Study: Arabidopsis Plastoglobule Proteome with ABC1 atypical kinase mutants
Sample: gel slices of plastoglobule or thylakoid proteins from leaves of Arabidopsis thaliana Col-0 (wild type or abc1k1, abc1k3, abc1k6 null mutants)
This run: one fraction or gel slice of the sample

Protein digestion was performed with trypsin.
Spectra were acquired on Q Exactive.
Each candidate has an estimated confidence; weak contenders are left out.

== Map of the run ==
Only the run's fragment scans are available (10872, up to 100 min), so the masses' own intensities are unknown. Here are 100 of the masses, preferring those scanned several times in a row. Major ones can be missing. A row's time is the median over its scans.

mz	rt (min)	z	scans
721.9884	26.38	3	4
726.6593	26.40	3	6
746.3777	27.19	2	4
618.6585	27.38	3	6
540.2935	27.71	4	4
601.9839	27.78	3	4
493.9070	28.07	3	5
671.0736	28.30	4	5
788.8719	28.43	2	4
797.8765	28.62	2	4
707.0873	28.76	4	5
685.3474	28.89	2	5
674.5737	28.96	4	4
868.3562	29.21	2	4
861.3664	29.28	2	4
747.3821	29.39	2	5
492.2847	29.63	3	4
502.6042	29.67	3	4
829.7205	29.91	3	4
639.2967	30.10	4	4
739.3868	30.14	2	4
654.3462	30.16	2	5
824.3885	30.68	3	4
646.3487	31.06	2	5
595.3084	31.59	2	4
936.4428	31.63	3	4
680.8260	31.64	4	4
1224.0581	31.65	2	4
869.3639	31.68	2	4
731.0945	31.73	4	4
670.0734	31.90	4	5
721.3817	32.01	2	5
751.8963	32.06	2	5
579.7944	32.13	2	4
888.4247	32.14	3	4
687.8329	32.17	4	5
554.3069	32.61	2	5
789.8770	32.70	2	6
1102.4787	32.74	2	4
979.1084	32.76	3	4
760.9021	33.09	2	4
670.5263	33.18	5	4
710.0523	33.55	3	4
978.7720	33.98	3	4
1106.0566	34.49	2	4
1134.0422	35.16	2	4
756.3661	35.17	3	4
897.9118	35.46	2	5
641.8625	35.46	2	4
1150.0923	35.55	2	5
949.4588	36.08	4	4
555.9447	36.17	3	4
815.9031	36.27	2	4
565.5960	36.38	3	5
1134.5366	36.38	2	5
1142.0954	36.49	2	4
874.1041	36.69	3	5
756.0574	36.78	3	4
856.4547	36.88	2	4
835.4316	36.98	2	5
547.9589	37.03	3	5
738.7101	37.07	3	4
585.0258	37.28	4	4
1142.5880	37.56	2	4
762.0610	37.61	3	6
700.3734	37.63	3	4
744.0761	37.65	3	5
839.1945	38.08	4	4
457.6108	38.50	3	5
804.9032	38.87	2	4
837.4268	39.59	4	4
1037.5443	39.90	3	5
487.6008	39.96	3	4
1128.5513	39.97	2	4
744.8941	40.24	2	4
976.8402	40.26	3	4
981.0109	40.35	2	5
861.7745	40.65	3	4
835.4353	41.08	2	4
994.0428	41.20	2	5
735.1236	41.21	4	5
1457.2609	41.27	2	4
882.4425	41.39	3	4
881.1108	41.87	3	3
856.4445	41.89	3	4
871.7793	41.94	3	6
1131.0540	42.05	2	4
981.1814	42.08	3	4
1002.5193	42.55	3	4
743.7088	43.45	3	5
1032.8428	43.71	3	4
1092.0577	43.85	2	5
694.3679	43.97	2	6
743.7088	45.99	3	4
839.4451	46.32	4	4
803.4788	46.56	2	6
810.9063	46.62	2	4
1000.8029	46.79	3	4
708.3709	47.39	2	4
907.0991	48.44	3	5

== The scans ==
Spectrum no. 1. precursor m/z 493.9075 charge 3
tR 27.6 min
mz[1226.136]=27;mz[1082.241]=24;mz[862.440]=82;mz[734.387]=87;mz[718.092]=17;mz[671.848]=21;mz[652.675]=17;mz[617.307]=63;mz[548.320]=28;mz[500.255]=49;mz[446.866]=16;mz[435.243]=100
Peak annotations:
y3: 435.24
y8 2+: 500.26
y4: 548.32
y10 2+: 617.31
y6: 734.39
y7: 862.44
Shortlist: {"M[+15.9949]VFSHQGEIPYR": "99%"}
Source protein: Ferredoxin--NADP reductase, leaf isozyme 2, chloroplastic (LFNR2, Q8W493)

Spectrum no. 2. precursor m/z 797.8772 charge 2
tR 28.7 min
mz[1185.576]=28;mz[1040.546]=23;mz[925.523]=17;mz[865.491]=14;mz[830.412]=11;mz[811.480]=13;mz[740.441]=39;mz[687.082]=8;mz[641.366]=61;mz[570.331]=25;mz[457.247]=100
Peak annotations:
y3: 457.25
y4: 570.33
y5: 641.37
Shortlist: {"EEYGQTVM[+15.9949]AIFYK": "90%"}
Source protein: ADP-ribosyl cyclase/cyclic ADP-ribose hydrolase (AXX17_At5g10950, A0A178UI46)

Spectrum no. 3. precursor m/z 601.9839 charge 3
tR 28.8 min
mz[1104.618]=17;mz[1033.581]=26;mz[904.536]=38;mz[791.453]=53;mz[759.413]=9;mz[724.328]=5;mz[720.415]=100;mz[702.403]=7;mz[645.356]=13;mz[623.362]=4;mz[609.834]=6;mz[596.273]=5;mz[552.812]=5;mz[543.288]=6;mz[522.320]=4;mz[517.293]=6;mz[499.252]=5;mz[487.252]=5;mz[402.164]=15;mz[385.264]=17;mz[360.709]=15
Peak annotations:
y6 2+: 360.71
b4: 402.16
y9 2+: 517.29
y4: 522.32
y10 2+: 552.81
y11 2+: 609.83
y5: 623.36
y12 2+: 645.36
y6-H2O: 702.40
y6: 720.42
y14 2+: 759.41
y7: 791.45
y8: 904.54
y9: 1033.58
y10: 1104.62
Shortlist: {"SAQDIANAELAPTHPIR": "99%"}
Source protein: 14-3-3-like protein GF14 omega (GRF2, Q01525)

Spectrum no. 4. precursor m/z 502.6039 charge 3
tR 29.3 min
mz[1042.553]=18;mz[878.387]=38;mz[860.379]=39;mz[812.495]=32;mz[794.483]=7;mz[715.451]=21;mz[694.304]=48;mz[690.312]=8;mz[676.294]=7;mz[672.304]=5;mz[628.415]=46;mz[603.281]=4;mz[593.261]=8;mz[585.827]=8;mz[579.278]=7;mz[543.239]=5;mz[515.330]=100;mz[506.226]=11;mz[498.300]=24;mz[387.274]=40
Peak annotations:
y3: 387.27
y4-NH3: 498.30
int. FKDD: 506.23
y4: 515.33
b5: 579.28
y10 2+: 585.83
y5: 628.42
b6-H2O: 676.29
b6: 694.30
y6: 715.45
y7-H2O: 794.48
y7: 812.50
b8-H2O: 860.38
b8: 878.39
y9: 1042.55
Shortlist: {"TSFKDDPSLQIVR": "99%"}
Source protein: Uncharacterized protein At2g34460, chloroplastic (At2g34460, Q8H124)

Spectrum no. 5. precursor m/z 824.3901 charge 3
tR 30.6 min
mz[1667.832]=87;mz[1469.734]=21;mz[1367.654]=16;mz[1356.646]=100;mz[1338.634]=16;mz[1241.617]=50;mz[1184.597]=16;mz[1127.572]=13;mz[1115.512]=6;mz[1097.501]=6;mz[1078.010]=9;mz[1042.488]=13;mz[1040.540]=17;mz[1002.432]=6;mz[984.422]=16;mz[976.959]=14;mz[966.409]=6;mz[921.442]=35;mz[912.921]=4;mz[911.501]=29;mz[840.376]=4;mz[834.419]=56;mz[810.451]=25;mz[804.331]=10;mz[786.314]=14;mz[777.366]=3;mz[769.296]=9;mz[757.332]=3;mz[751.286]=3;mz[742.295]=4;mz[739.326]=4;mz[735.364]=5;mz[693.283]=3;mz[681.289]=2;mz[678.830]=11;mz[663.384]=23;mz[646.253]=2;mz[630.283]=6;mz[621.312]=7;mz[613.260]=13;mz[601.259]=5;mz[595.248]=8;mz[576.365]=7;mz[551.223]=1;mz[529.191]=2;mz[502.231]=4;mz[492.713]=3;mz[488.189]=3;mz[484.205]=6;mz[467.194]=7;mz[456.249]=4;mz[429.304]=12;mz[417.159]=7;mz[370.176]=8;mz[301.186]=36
Peak annotations:
y3: 301.19
b5-H2O: 370.18
int. NQC[+71.0371]: 417.16
y8 2+: 456.25
int. ANQC[+71.0371]: 488.19
b6: 502.23
b7-NH3: 613.26
y12 2+: 621.31
b7: 630.28
y6: 663.38
y13 2+: 678.83
y14 2+: 735.36
b8-H2O: 786.31
b8: 804.33
y7: 810.45
y16 2+: 834.42
y8: 911.50
y17-NH3 2+: 912.92
y17 2+: 921.44
y18-NH3 2+: 976.96
b10-H2O: 984.42
b10: 1002.43
y9: 1040.54
y19 2+: 1042.49
y20 2+: 1078.01
b11-H2O: 1097.50
b11: 1115.51
y10: 1127.57
y11: 1184.60
y12: 1241.62
y13-H2O: 1338.63
y13: 1356.65
y14: 1469.73
y16: 1667.83
Shortlist: {"GTGTANQC[+71.0371]PTIDGGSETFSFKPGK": "90%"}
Source protein: Oxygen-evolving enhancer protein 1-1, chloroplastic (PSBO1, P23321)

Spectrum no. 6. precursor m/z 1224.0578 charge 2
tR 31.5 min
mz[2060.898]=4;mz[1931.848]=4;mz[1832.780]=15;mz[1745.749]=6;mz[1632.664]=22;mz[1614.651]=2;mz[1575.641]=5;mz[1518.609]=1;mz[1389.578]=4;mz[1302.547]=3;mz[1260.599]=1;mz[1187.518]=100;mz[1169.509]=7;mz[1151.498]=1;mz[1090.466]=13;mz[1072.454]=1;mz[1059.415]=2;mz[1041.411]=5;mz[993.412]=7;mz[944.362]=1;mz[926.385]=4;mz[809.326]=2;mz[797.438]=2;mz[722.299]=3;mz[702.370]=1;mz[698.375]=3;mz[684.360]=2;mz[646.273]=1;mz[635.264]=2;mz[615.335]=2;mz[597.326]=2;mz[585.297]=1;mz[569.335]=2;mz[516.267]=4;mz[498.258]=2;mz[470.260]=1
Peak annotations:
b5-H2O: 498.26
b5: 516.27
b6-H2O: 597.33
b6: 615.34
y7: 635.26
b7-H2O: 684.36
b7: 702.37
y8: 722.30
b8-H2O: 797.44
y9: 809.33
y11: 993.41
y12-H2O: 1072.45
y12: 1090.47
y13-H2O: 1169.51
y13: 1187.52
b13: 1260.60
y14: 1302.55
y15: 1389.58
y16: 1518.61
y17: 1575.64
y18-H2O: 1614.65
y18: 1632.66
y19: 1745.75
y20: 1832.78
y21: 1931.85
y22: 2060.90
Shortlist: {"SSLVEVSIGGESDPPPSSSGSGGDDK": "99%"}
Source protein: Plastid-lipid-associated protein 6, chloroplastic (PAP6, Q9LW57)

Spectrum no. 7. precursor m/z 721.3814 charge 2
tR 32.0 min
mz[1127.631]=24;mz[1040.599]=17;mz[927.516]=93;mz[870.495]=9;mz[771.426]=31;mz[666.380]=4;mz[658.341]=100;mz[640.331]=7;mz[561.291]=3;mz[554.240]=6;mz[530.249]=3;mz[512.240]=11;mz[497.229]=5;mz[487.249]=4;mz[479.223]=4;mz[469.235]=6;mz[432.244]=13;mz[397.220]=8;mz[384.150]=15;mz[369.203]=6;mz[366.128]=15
Peak annotations:
b4-H2O: 384.15
y4: 432.24
y5: 561.29
y6-H2O: 640.33
y6: 658.34
y7: 771.43
y8: 870.50
y9: 927.52
y10: 1040.60
y11: 1127.63
Shortlist: {"EGQSIGVIPEGIDK": "99%"}
Source protein: Ferredoxin--NADP reductase, leaf isozyme 1, chloroplastic (LFNR1, Q9FKW6)

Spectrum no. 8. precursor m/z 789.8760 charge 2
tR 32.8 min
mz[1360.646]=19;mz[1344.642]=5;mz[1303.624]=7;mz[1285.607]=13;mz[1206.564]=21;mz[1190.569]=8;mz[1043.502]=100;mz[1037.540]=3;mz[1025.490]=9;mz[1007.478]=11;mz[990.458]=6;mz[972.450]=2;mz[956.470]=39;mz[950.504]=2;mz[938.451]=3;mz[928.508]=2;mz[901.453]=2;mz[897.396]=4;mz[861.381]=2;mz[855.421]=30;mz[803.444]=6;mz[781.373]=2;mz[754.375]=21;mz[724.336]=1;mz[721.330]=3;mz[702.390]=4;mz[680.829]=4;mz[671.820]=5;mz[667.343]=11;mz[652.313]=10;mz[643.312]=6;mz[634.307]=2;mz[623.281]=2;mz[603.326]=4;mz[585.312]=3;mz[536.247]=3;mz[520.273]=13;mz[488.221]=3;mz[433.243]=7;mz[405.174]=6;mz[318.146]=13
Peak annotations:
int. GP[+15.9949]F: 318.15
y4: 433.24
y5: 520.27
b5: 536.25
b6: 623.28
y12-H2O 2+: 643.31
y12 2+: 652.31
y6: 667.34
y13-H2O 2+: 671.82
y13 2+: 680.83
b7: 724.34
y7: 754.38
prec-NH3 2+: 781.37
y8: 855.42
y9-H2O: 938.45
y9: 956.47
y10-H2O: 1025.49
y10: 1043.50
y11: 1190.57
y12-H2O: 1285.61
y12: 1303.62
y13: 1360.65
Shortlist: {"FAGP[+15.9949]FSTTSFSTNAK": "75%"}
Source protein: Probable plastid-lipid-associated protein 1, chloroplastic (PAP1, O81439), if the peptide is right

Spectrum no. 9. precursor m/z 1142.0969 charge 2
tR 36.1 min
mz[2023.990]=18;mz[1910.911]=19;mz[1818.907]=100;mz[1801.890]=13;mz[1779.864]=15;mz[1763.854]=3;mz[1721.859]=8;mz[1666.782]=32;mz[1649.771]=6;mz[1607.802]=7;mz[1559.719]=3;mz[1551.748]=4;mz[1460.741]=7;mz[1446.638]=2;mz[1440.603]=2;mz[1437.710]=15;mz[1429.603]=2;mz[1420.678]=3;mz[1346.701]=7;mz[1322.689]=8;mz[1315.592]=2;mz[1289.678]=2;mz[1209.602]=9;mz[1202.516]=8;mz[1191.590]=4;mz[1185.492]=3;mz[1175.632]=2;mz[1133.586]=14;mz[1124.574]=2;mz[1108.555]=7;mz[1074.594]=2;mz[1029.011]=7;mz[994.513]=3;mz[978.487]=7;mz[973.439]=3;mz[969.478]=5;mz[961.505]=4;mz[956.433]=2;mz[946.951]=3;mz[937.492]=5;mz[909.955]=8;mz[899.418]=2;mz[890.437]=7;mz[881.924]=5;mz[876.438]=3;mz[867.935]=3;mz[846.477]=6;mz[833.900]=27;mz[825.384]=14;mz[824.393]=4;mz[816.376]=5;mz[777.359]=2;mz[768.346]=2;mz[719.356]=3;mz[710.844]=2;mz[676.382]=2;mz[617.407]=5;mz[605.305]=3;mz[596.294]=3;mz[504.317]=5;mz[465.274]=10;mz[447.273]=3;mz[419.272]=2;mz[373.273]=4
Peak annotations:
b4-H2O: 447.27
y4: 504.32
b11-H2O 2+: 596.29
b11 2+: 605.31
y5: 617.41
b6: 676.38
b13-NH3 2+: 710.84
b13 2+: 719.36
b15-NH3 2+: 825.38
b15 2+: 833.90
y7: 846.48
b16-NH3 2+: 881.92
b16 2+: 890.44
y16 2+: 909.96
b8: 937.49
b17-H2O 2+: 946.95
y8: 961.51
y17-H2O 2+: 969.48
y17 2+: 978.49
b9: 994.51
y18 2+: 1029.01
y9: 1074.59
b10: 1108.56
prec-NH3 2+: 1133.59
y10: 1175.63
b11-H2O: 1191.59
b11: 1209.60
y11: 1289.68
b12: 1322.69
y12: 1346.70
b13-NH3: 1420.68
b13: 1437.71
y13: 1460.74
b14: 1551.75
y14: 1607.80
b15-NH3: 1649.77
b15: 1666.78
y15: 1721.86
b16: 1779.86
y16-NH3: 1801.89
y16: 1818.91
b17: 1910.91
b18: 2023.99
Shortlist: {"IITHPNFNGNTLDNDIMLIK": "99%"}
Source protein: Trypsin (P00761, Sus scrofa), a common contaminant

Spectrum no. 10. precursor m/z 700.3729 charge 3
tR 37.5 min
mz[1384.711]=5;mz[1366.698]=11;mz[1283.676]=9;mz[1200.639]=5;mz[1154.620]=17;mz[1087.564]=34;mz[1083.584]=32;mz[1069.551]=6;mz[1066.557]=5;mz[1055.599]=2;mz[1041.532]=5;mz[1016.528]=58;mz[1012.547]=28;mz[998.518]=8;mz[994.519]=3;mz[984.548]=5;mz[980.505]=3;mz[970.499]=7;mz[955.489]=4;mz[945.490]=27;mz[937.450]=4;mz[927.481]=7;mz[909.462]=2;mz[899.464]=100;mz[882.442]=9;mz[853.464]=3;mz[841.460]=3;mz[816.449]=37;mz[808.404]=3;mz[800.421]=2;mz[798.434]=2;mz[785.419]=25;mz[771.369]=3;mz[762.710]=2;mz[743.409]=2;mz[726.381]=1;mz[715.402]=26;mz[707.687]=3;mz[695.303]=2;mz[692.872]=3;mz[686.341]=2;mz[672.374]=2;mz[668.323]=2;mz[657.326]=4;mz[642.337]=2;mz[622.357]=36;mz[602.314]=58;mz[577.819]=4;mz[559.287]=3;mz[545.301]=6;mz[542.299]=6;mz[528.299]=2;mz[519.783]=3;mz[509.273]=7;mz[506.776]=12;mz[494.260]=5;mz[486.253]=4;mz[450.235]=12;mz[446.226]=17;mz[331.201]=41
Peak annotations:
y3: 331.20
y4: 446.23
b8 2+: 450.24
int. PDPAI: 494.26
b9 2+: 506.78
b5: 509.27
b10 2+: 542.30
y5: 545.30
int. PAIYN: 559.29
b11 2+: 577.82
y6: 602.31
b6: 622.36
b12 2+: 642.34
int. PDPAIY: 657.33
int. PAIYNL: 672.37
y7: 715.40
b7: 785.42
y8-H2O: 798.43
y8: 816.45
b8-NH3: 882.44
b8: 899.46
y9-H2O: 927.48
y9: 945.49
a9: 984.55
y10-H2O: 998.52
b9: 1012.55
y10: 1016.53
b10-NH3: 1066.56
y11-H2O: 1069.55
b10: 1083.58
y11: 1087.56
b11: 1154.62
y12: 1200.64
b12: 1283.68
b13-H2O: 1366.70
b13: 1384.71
Shortlist: {"KPDPAIYNLAAETLGVDPSK": "99%"}
Source protein: CBBY-like protein (CBBY, Q94K71)

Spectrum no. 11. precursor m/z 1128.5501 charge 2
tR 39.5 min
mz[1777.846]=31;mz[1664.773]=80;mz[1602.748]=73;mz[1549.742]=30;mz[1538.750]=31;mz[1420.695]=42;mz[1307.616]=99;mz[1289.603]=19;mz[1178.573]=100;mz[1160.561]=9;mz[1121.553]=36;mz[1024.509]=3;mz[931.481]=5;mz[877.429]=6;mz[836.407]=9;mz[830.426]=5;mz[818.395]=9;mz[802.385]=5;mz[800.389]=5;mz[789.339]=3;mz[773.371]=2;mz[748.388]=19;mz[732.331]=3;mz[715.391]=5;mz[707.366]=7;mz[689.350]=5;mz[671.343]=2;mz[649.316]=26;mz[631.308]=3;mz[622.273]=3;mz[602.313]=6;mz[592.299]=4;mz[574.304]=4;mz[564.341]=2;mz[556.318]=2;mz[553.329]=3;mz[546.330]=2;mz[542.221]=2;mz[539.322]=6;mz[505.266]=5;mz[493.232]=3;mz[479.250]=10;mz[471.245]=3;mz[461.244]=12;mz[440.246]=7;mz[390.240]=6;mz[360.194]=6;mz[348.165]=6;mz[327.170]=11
Peak annotations:
b3-H2O: 360.19
y4: 390.24
b4-H2O: 461.24
int. LDEI: 471.25
b4: 479.25
int. YTLD: 493.23
y5: 505.27
y6: 592.30
y7-H2O: 631.31
y7: 649.32
b6-H2O: 689.35
b6: 707.37
y8: 748.39
b7-H2O: 818.40
b7: 836.41
y9: 877.43
b8-H2O: 931.48
y10: 1024.51
y11: 1121.55
y12-H2O: 1160.56
y12: 1178.57
y13-H2O: 1289.60
y13: 1307.62
y14: 1420.70
y15: 1549.74
y17: 1777.85
Shortlist: {"LTYTLDEIEGPFEVGSDGSVK": "99%"}
Source protein: Oxygen-evolving enhancer protein 1-2, chloroplastic (PSBO2, Q9S841)

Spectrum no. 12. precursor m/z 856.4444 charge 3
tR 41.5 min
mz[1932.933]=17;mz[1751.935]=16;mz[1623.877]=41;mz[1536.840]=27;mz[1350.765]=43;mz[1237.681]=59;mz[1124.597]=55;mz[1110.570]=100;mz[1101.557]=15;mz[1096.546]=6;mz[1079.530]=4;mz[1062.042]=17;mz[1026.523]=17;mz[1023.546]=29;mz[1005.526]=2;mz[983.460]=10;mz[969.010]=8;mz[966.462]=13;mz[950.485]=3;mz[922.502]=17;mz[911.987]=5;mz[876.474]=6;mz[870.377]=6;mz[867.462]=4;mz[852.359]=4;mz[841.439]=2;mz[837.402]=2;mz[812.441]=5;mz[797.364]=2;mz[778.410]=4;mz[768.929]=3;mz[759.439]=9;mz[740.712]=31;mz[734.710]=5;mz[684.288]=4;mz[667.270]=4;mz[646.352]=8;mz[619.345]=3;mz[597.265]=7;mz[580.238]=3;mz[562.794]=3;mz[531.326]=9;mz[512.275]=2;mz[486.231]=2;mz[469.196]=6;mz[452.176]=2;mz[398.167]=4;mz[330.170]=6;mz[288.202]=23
Peak annotations:
y2: 288.20
int. PADN: 398.17
y8 2+: 512.28
y4: 531.33
int. PADNAQ: 597.27
y10 2+: 619.35
y5: 646.35
y19 3+: 740.71
y6: 759.44
y12 2+: 768.93
y20 3+: 778.41
y13 2+: 812.44
y14-H2O 2+: 867.46
y14 2+: 876.47
y15 2+: 911.99
y7: 922.50
y16 2+: 969.01
y8: 1023.55
y17 2+: 1026.52
y18 2+: 1062.04
y19-H2O 2+: 1101.56
y19 2+: 1110.57
y9: 1124.60
y10: 1237.68
y11: 1350.77
y12: 1536.84
y13: 1623.88
y14: 1751.94
Shortlist: {"FSLPADNAQSWLLTTYLDKDIR": "99%"}
Source protein: Probable plastid-lipid-associated protein 2, chloroplastic (PAP2, O49629)

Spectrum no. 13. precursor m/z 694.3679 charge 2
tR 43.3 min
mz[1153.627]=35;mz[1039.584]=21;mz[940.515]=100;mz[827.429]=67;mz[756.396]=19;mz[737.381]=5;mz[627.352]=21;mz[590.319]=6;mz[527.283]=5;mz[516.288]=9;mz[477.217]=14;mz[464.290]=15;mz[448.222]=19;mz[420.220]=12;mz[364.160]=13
Peak annotations:
b4: 448.22
y4: 464.29
y5: 627.35
y6: 756.40
y7: 827.43
y8: 940.52
y9: 1039.58
y10: 1153.63
Shortlist: {"SFNVLAEYLFGK": "99%"}
Source protein: Heme-binding-like protein At3g10130, chloroplastic (At3g10130, Q9SR77)

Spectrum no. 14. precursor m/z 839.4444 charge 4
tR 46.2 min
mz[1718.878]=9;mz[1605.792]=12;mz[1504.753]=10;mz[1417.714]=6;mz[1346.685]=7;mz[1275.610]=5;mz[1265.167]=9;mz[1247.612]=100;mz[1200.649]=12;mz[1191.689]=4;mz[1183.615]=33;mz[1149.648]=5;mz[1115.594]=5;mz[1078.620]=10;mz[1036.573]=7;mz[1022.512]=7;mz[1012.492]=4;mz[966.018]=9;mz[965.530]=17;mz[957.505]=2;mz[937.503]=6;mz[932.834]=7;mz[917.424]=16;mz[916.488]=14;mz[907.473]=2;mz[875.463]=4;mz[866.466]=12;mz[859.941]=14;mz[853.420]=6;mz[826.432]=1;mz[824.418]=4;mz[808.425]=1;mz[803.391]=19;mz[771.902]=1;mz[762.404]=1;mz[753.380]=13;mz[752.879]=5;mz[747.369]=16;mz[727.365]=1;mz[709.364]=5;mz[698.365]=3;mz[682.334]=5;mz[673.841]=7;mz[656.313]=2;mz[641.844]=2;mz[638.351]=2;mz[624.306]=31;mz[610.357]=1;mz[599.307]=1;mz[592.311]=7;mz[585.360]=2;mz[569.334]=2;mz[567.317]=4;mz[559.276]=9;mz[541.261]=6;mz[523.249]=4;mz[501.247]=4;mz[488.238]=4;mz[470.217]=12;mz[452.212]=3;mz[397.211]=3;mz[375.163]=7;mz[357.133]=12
Peak annotations:
int. PAVE: 397.21
b5-H2O: 470.22
b5: 488.24
int. PQM[+15.9949]K: 501.25
b6-H2O: 541.26
b6: 559.28
int. PAVEGI: 567.32
y11-CH4SO 2+: 592.31
y11 2+: 624.31
y12-CH4SO 2+: 641.84
y12 2+: 673.84
y13 2+: 709.36
b8: 727.37
y7: 747.37
y14 2+: 752.88
y15 2+: 803.39
b9-H2O: 808.43
b9: 826.43
y16 2+: 859.94
y8: 875.46
y17-H2O 2+: 907.47
y17 2+: 916.49
y27 3+: 932.83
y18-NH3 2+: 957.51
y18 2+: 966.02
b11: 1012.49
y9: 1022.51
y21 2+: 1115.59
y11-CH4SO: 1183.62
y23 2+: 1200.65
y11: 1247.61
y24 2+: 1265.17
y12: 1346.69
y13: 1417.71
y14: 1504.75
y15: 1605.79
y16: 1718.88
Shortlist: {"DTASIAPAVEGIDALVILTSAVPQM[+15.9949]KPGFDPSK": "99%"}
Source protein: Uncharacterized protein At2g37660, chloroplastic (At2g37660, O80934)

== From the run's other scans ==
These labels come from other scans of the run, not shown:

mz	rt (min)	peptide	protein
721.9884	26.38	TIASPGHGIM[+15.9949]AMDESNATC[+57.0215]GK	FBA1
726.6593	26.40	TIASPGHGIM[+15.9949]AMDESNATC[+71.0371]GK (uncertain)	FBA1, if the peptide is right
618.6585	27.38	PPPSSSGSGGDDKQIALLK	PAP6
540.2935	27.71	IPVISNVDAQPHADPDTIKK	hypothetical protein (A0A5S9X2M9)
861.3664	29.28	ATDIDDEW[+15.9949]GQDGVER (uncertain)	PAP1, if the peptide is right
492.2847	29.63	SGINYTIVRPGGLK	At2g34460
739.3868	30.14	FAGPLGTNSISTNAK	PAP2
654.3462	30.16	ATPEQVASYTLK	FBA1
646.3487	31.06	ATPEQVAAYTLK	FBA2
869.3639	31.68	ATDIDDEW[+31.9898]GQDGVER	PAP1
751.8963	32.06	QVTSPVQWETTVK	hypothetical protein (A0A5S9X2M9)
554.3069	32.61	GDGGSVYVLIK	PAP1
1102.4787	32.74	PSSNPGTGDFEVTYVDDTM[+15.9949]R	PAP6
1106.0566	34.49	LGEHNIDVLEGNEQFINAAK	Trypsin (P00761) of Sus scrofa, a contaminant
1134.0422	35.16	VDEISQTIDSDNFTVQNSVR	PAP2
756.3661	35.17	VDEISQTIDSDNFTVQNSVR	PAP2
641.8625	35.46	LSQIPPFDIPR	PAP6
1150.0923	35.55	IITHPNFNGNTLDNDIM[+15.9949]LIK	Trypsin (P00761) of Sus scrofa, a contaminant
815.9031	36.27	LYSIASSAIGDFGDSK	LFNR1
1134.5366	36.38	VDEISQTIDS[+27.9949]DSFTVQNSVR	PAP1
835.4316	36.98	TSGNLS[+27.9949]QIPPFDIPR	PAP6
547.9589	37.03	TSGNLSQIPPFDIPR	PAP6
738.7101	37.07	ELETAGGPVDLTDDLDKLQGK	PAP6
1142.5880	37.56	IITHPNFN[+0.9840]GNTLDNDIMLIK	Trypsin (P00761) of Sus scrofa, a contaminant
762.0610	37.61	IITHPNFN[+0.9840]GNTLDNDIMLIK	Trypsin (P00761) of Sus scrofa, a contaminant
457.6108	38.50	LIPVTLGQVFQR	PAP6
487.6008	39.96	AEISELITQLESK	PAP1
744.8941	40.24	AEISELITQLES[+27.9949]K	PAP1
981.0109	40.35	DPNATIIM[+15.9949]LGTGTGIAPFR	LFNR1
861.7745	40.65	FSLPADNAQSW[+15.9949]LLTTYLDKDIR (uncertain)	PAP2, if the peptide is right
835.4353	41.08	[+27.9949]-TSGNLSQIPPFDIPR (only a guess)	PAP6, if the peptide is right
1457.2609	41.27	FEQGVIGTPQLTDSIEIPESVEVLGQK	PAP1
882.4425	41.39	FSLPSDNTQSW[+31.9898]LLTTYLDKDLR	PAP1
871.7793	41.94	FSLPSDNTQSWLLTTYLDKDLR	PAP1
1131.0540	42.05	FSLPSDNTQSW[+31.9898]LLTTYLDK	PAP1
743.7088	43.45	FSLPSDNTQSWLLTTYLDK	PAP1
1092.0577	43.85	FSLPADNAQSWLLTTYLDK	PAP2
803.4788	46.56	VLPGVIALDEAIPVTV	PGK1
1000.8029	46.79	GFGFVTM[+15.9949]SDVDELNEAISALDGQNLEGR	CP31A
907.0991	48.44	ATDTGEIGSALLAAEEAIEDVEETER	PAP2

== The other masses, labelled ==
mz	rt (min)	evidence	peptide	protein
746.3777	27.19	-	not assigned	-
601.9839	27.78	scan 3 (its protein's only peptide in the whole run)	SAQDIANAELAPTHPIR	GRF2 (rests on one peptide)
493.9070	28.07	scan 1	M[+15.9949]VFSHQGEIPYR	LFNR2
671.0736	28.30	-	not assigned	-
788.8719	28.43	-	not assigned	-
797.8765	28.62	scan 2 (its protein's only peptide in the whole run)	EEYGQTVM[+15.9949]AIFYK	ADP-ribosyl cyclase/cyclic ADP-ribose hydrolase (A0A178UI46) (rests on one peptide)
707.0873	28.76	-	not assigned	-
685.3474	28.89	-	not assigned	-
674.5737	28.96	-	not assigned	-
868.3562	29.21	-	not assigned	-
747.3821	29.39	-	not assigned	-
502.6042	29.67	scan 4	TSFKDDPSLQIVR	At2g34460
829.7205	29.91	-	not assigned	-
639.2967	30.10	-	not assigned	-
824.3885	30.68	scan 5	GTGTANQC[+71.0371]PTIDGGSETFSFKPGK	PSBO1
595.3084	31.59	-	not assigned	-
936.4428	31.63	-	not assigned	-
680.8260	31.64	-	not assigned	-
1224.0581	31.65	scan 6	SSLVEVSIGGESDPPPSSSGSGGDDK	PAP6
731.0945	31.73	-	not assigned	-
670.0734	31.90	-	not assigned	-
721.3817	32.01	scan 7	EGQSIGVIPEGIDK	LFNR1
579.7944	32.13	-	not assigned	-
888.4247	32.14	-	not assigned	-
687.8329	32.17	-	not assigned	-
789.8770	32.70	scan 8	FAGP[+15.9949]FSTTSFSTNAK (uncertain)	PAP1, if the peptide is right
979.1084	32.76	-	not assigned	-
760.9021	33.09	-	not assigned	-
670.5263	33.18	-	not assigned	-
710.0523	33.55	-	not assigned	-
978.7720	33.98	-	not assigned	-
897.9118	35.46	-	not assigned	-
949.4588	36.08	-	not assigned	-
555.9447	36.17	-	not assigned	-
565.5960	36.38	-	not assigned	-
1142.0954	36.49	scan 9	IITHPNFNGNTLDNDIMLIK	Trypsin (P00761) of Sus scrofa, a contaminant
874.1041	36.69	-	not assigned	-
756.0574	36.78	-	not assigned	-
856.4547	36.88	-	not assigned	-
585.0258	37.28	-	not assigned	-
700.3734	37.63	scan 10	KPDPAIYNLAAETLGVDPSK	CBBY
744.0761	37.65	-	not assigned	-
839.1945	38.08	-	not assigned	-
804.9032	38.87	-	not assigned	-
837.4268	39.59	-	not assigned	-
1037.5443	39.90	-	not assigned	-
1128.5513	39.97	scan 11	LTYTLDEIEGPFEVGSDGSVK	PSBO2
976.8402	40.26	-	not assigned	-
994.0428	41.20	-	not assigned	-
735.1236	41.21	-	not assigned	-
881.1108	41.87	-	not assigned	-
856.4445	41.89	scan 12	FSLPADNAQSWLLTTYLDKDIR	PAP2
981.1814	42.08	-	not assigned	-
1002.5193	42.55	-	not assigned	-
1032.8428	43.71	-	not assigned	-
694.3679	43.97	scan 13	SFNVLAEYLFGK	At3g10130
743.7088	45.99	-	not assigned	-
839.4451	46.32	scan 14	DTASIAPAVEGIDALVILTSAVPQM[+15.9949]KPGFDPSK	At2g37660
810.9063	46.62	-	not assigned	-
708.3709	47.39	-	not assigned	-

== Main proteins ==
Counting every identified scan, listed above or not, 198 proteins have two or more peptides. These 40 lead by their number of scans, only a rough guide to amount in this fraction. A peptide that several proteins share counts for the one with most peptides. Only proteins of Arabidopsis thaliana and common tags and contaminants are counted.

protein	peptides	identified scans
Plastid-lipid-associated protein 6, chloroplastic (PAP6, Q9LW57)	55	516
Probable plastid-lipid-associated protein 1, chloroplastic (PAP1, O81439)	50	446
Trypsin (P00761, Sus scrofa), a common contaminant	29	411
Probable plastid-lipid-associated protein 2, chloroplastic (PAP2, O49629)	38	169
Oxygen-evolving enhancer protein 1-1, chloroplastic (PSBO1, P23321)	32	101
Ferredoxin--NADP reductase, leaf isozyme 2, chloroplastic (LFNR2, Q8W493)	28	98
Ferredoxin--NADP reductase, leaf isozyme 1, chloroplastic (LFNR1, Q9FKW6)	20	65
Heme-binding-like protein At3g10130, chloroplastic (At3g10130, Q9SR77)	21	61
Fructose-bisphosphate aldolase 2, chloroplastic (FBA2, Q944G9)	22	56
Uncharacterized protein At2g37660, chloroplastic (At2g37660, O80934)	20	50
Uncharacterized protein At2g34460, chloroplastic (At2g34460, Q8H124)	11	35
Phosphoglycolate phosphatase 1B, chloroplastic (PGLP1B, P0DKC4)	14	34
Soluble inorganic pyrophosphatase 6, chloroplastic (PPA6, Q9LXC9)	13	28
31 kDa ribonucleoprotein, chloroplastic (CP31A, Q04836)	9	28
Uncharacterized methyltransferase At1g78140, chloroplastic (At1g78140, Q8LBV4)	16	27
CBBY-like protein (CBBY, Q94K71)	14	27
Nuclear protein (At1g16080, A0A178WL48)	11	26
Probable plastid-lipid-associated protein 9, chloroplastic (PAP9, Q9M2P7)	16	25
Elongation factor Tu, chloroplastic (TUFA, P17745)	12	25
Phosphoglycerate kinase 1, chloroplastic (PGK1, Q9LD57)	12	25
Fructose-bisphosphate aldolase 1, chloroplastic (FBA1, Q9SJU4)	8	25
Probable lactoylglutathione lyase, chloroplastic (At1g67280, Q8W593)	13	23
Tryptophan synthase alpha chain, chloroplastic (TSA1, Q42529)	11	23
Malate dehydrogenase 2, peroxisomal (PMDH2, Q9ZP05)	10	23
Cysteine synthase, chloroplastic/chromoplastic (OASB, P47999)	12	21
Probable plastid-lipid-associated protein 13, chloroplastic (PAP13, Q8S9M1)	11	21
Plastoglobule-localized metallopeptidase 48, chloroplastic (PGM48, Q9LSC4)	8	21
Oxygen-evolving enhancer protein 1-2, chloroplastic (PSBO2, Q9S841)	8	21
L-ascorbate peroxidase T, chloroplastic (APXT, Q42593)	10	20
Malate dehydrogenase 1, mitochondrial (At1g53240, Q9ZP06)	10	19
L-ascorbate peroxidase S, chloroplastic/mitochondrial (APXS, Q42592)	11	18
Ribulose bisphosphate carboxylase/oxygenase activase, chloroplastic (RCA, P10896)	13	17
Cytochrome f (petA, P56771)	11	16
Uncharacterized methyltransferase At2g41040, chloroplastic (At2g41040, Q0WPT7)	10	16
Probable plastid-lipid-associated protein 10, chloroplastic (PAP10, Q8W4F1)	9	16
hypothetical protein (AN1_LOCUS9423, A0A5S9X2M9)	8	16
Beta carbonic anhydrase 1, chloroplastic (BCA1, P27140)	8	14
NADPH-dependent alkenal/one oxidoreductase, chloroplastic (AOR, Q9ZUC1)	11	13
glucose-6-phosphate 1-epimerase (At5g66530, Q9FJY6)	9	13
Protein MET1, chloroplastic (MET1, Q94BS2)	8	13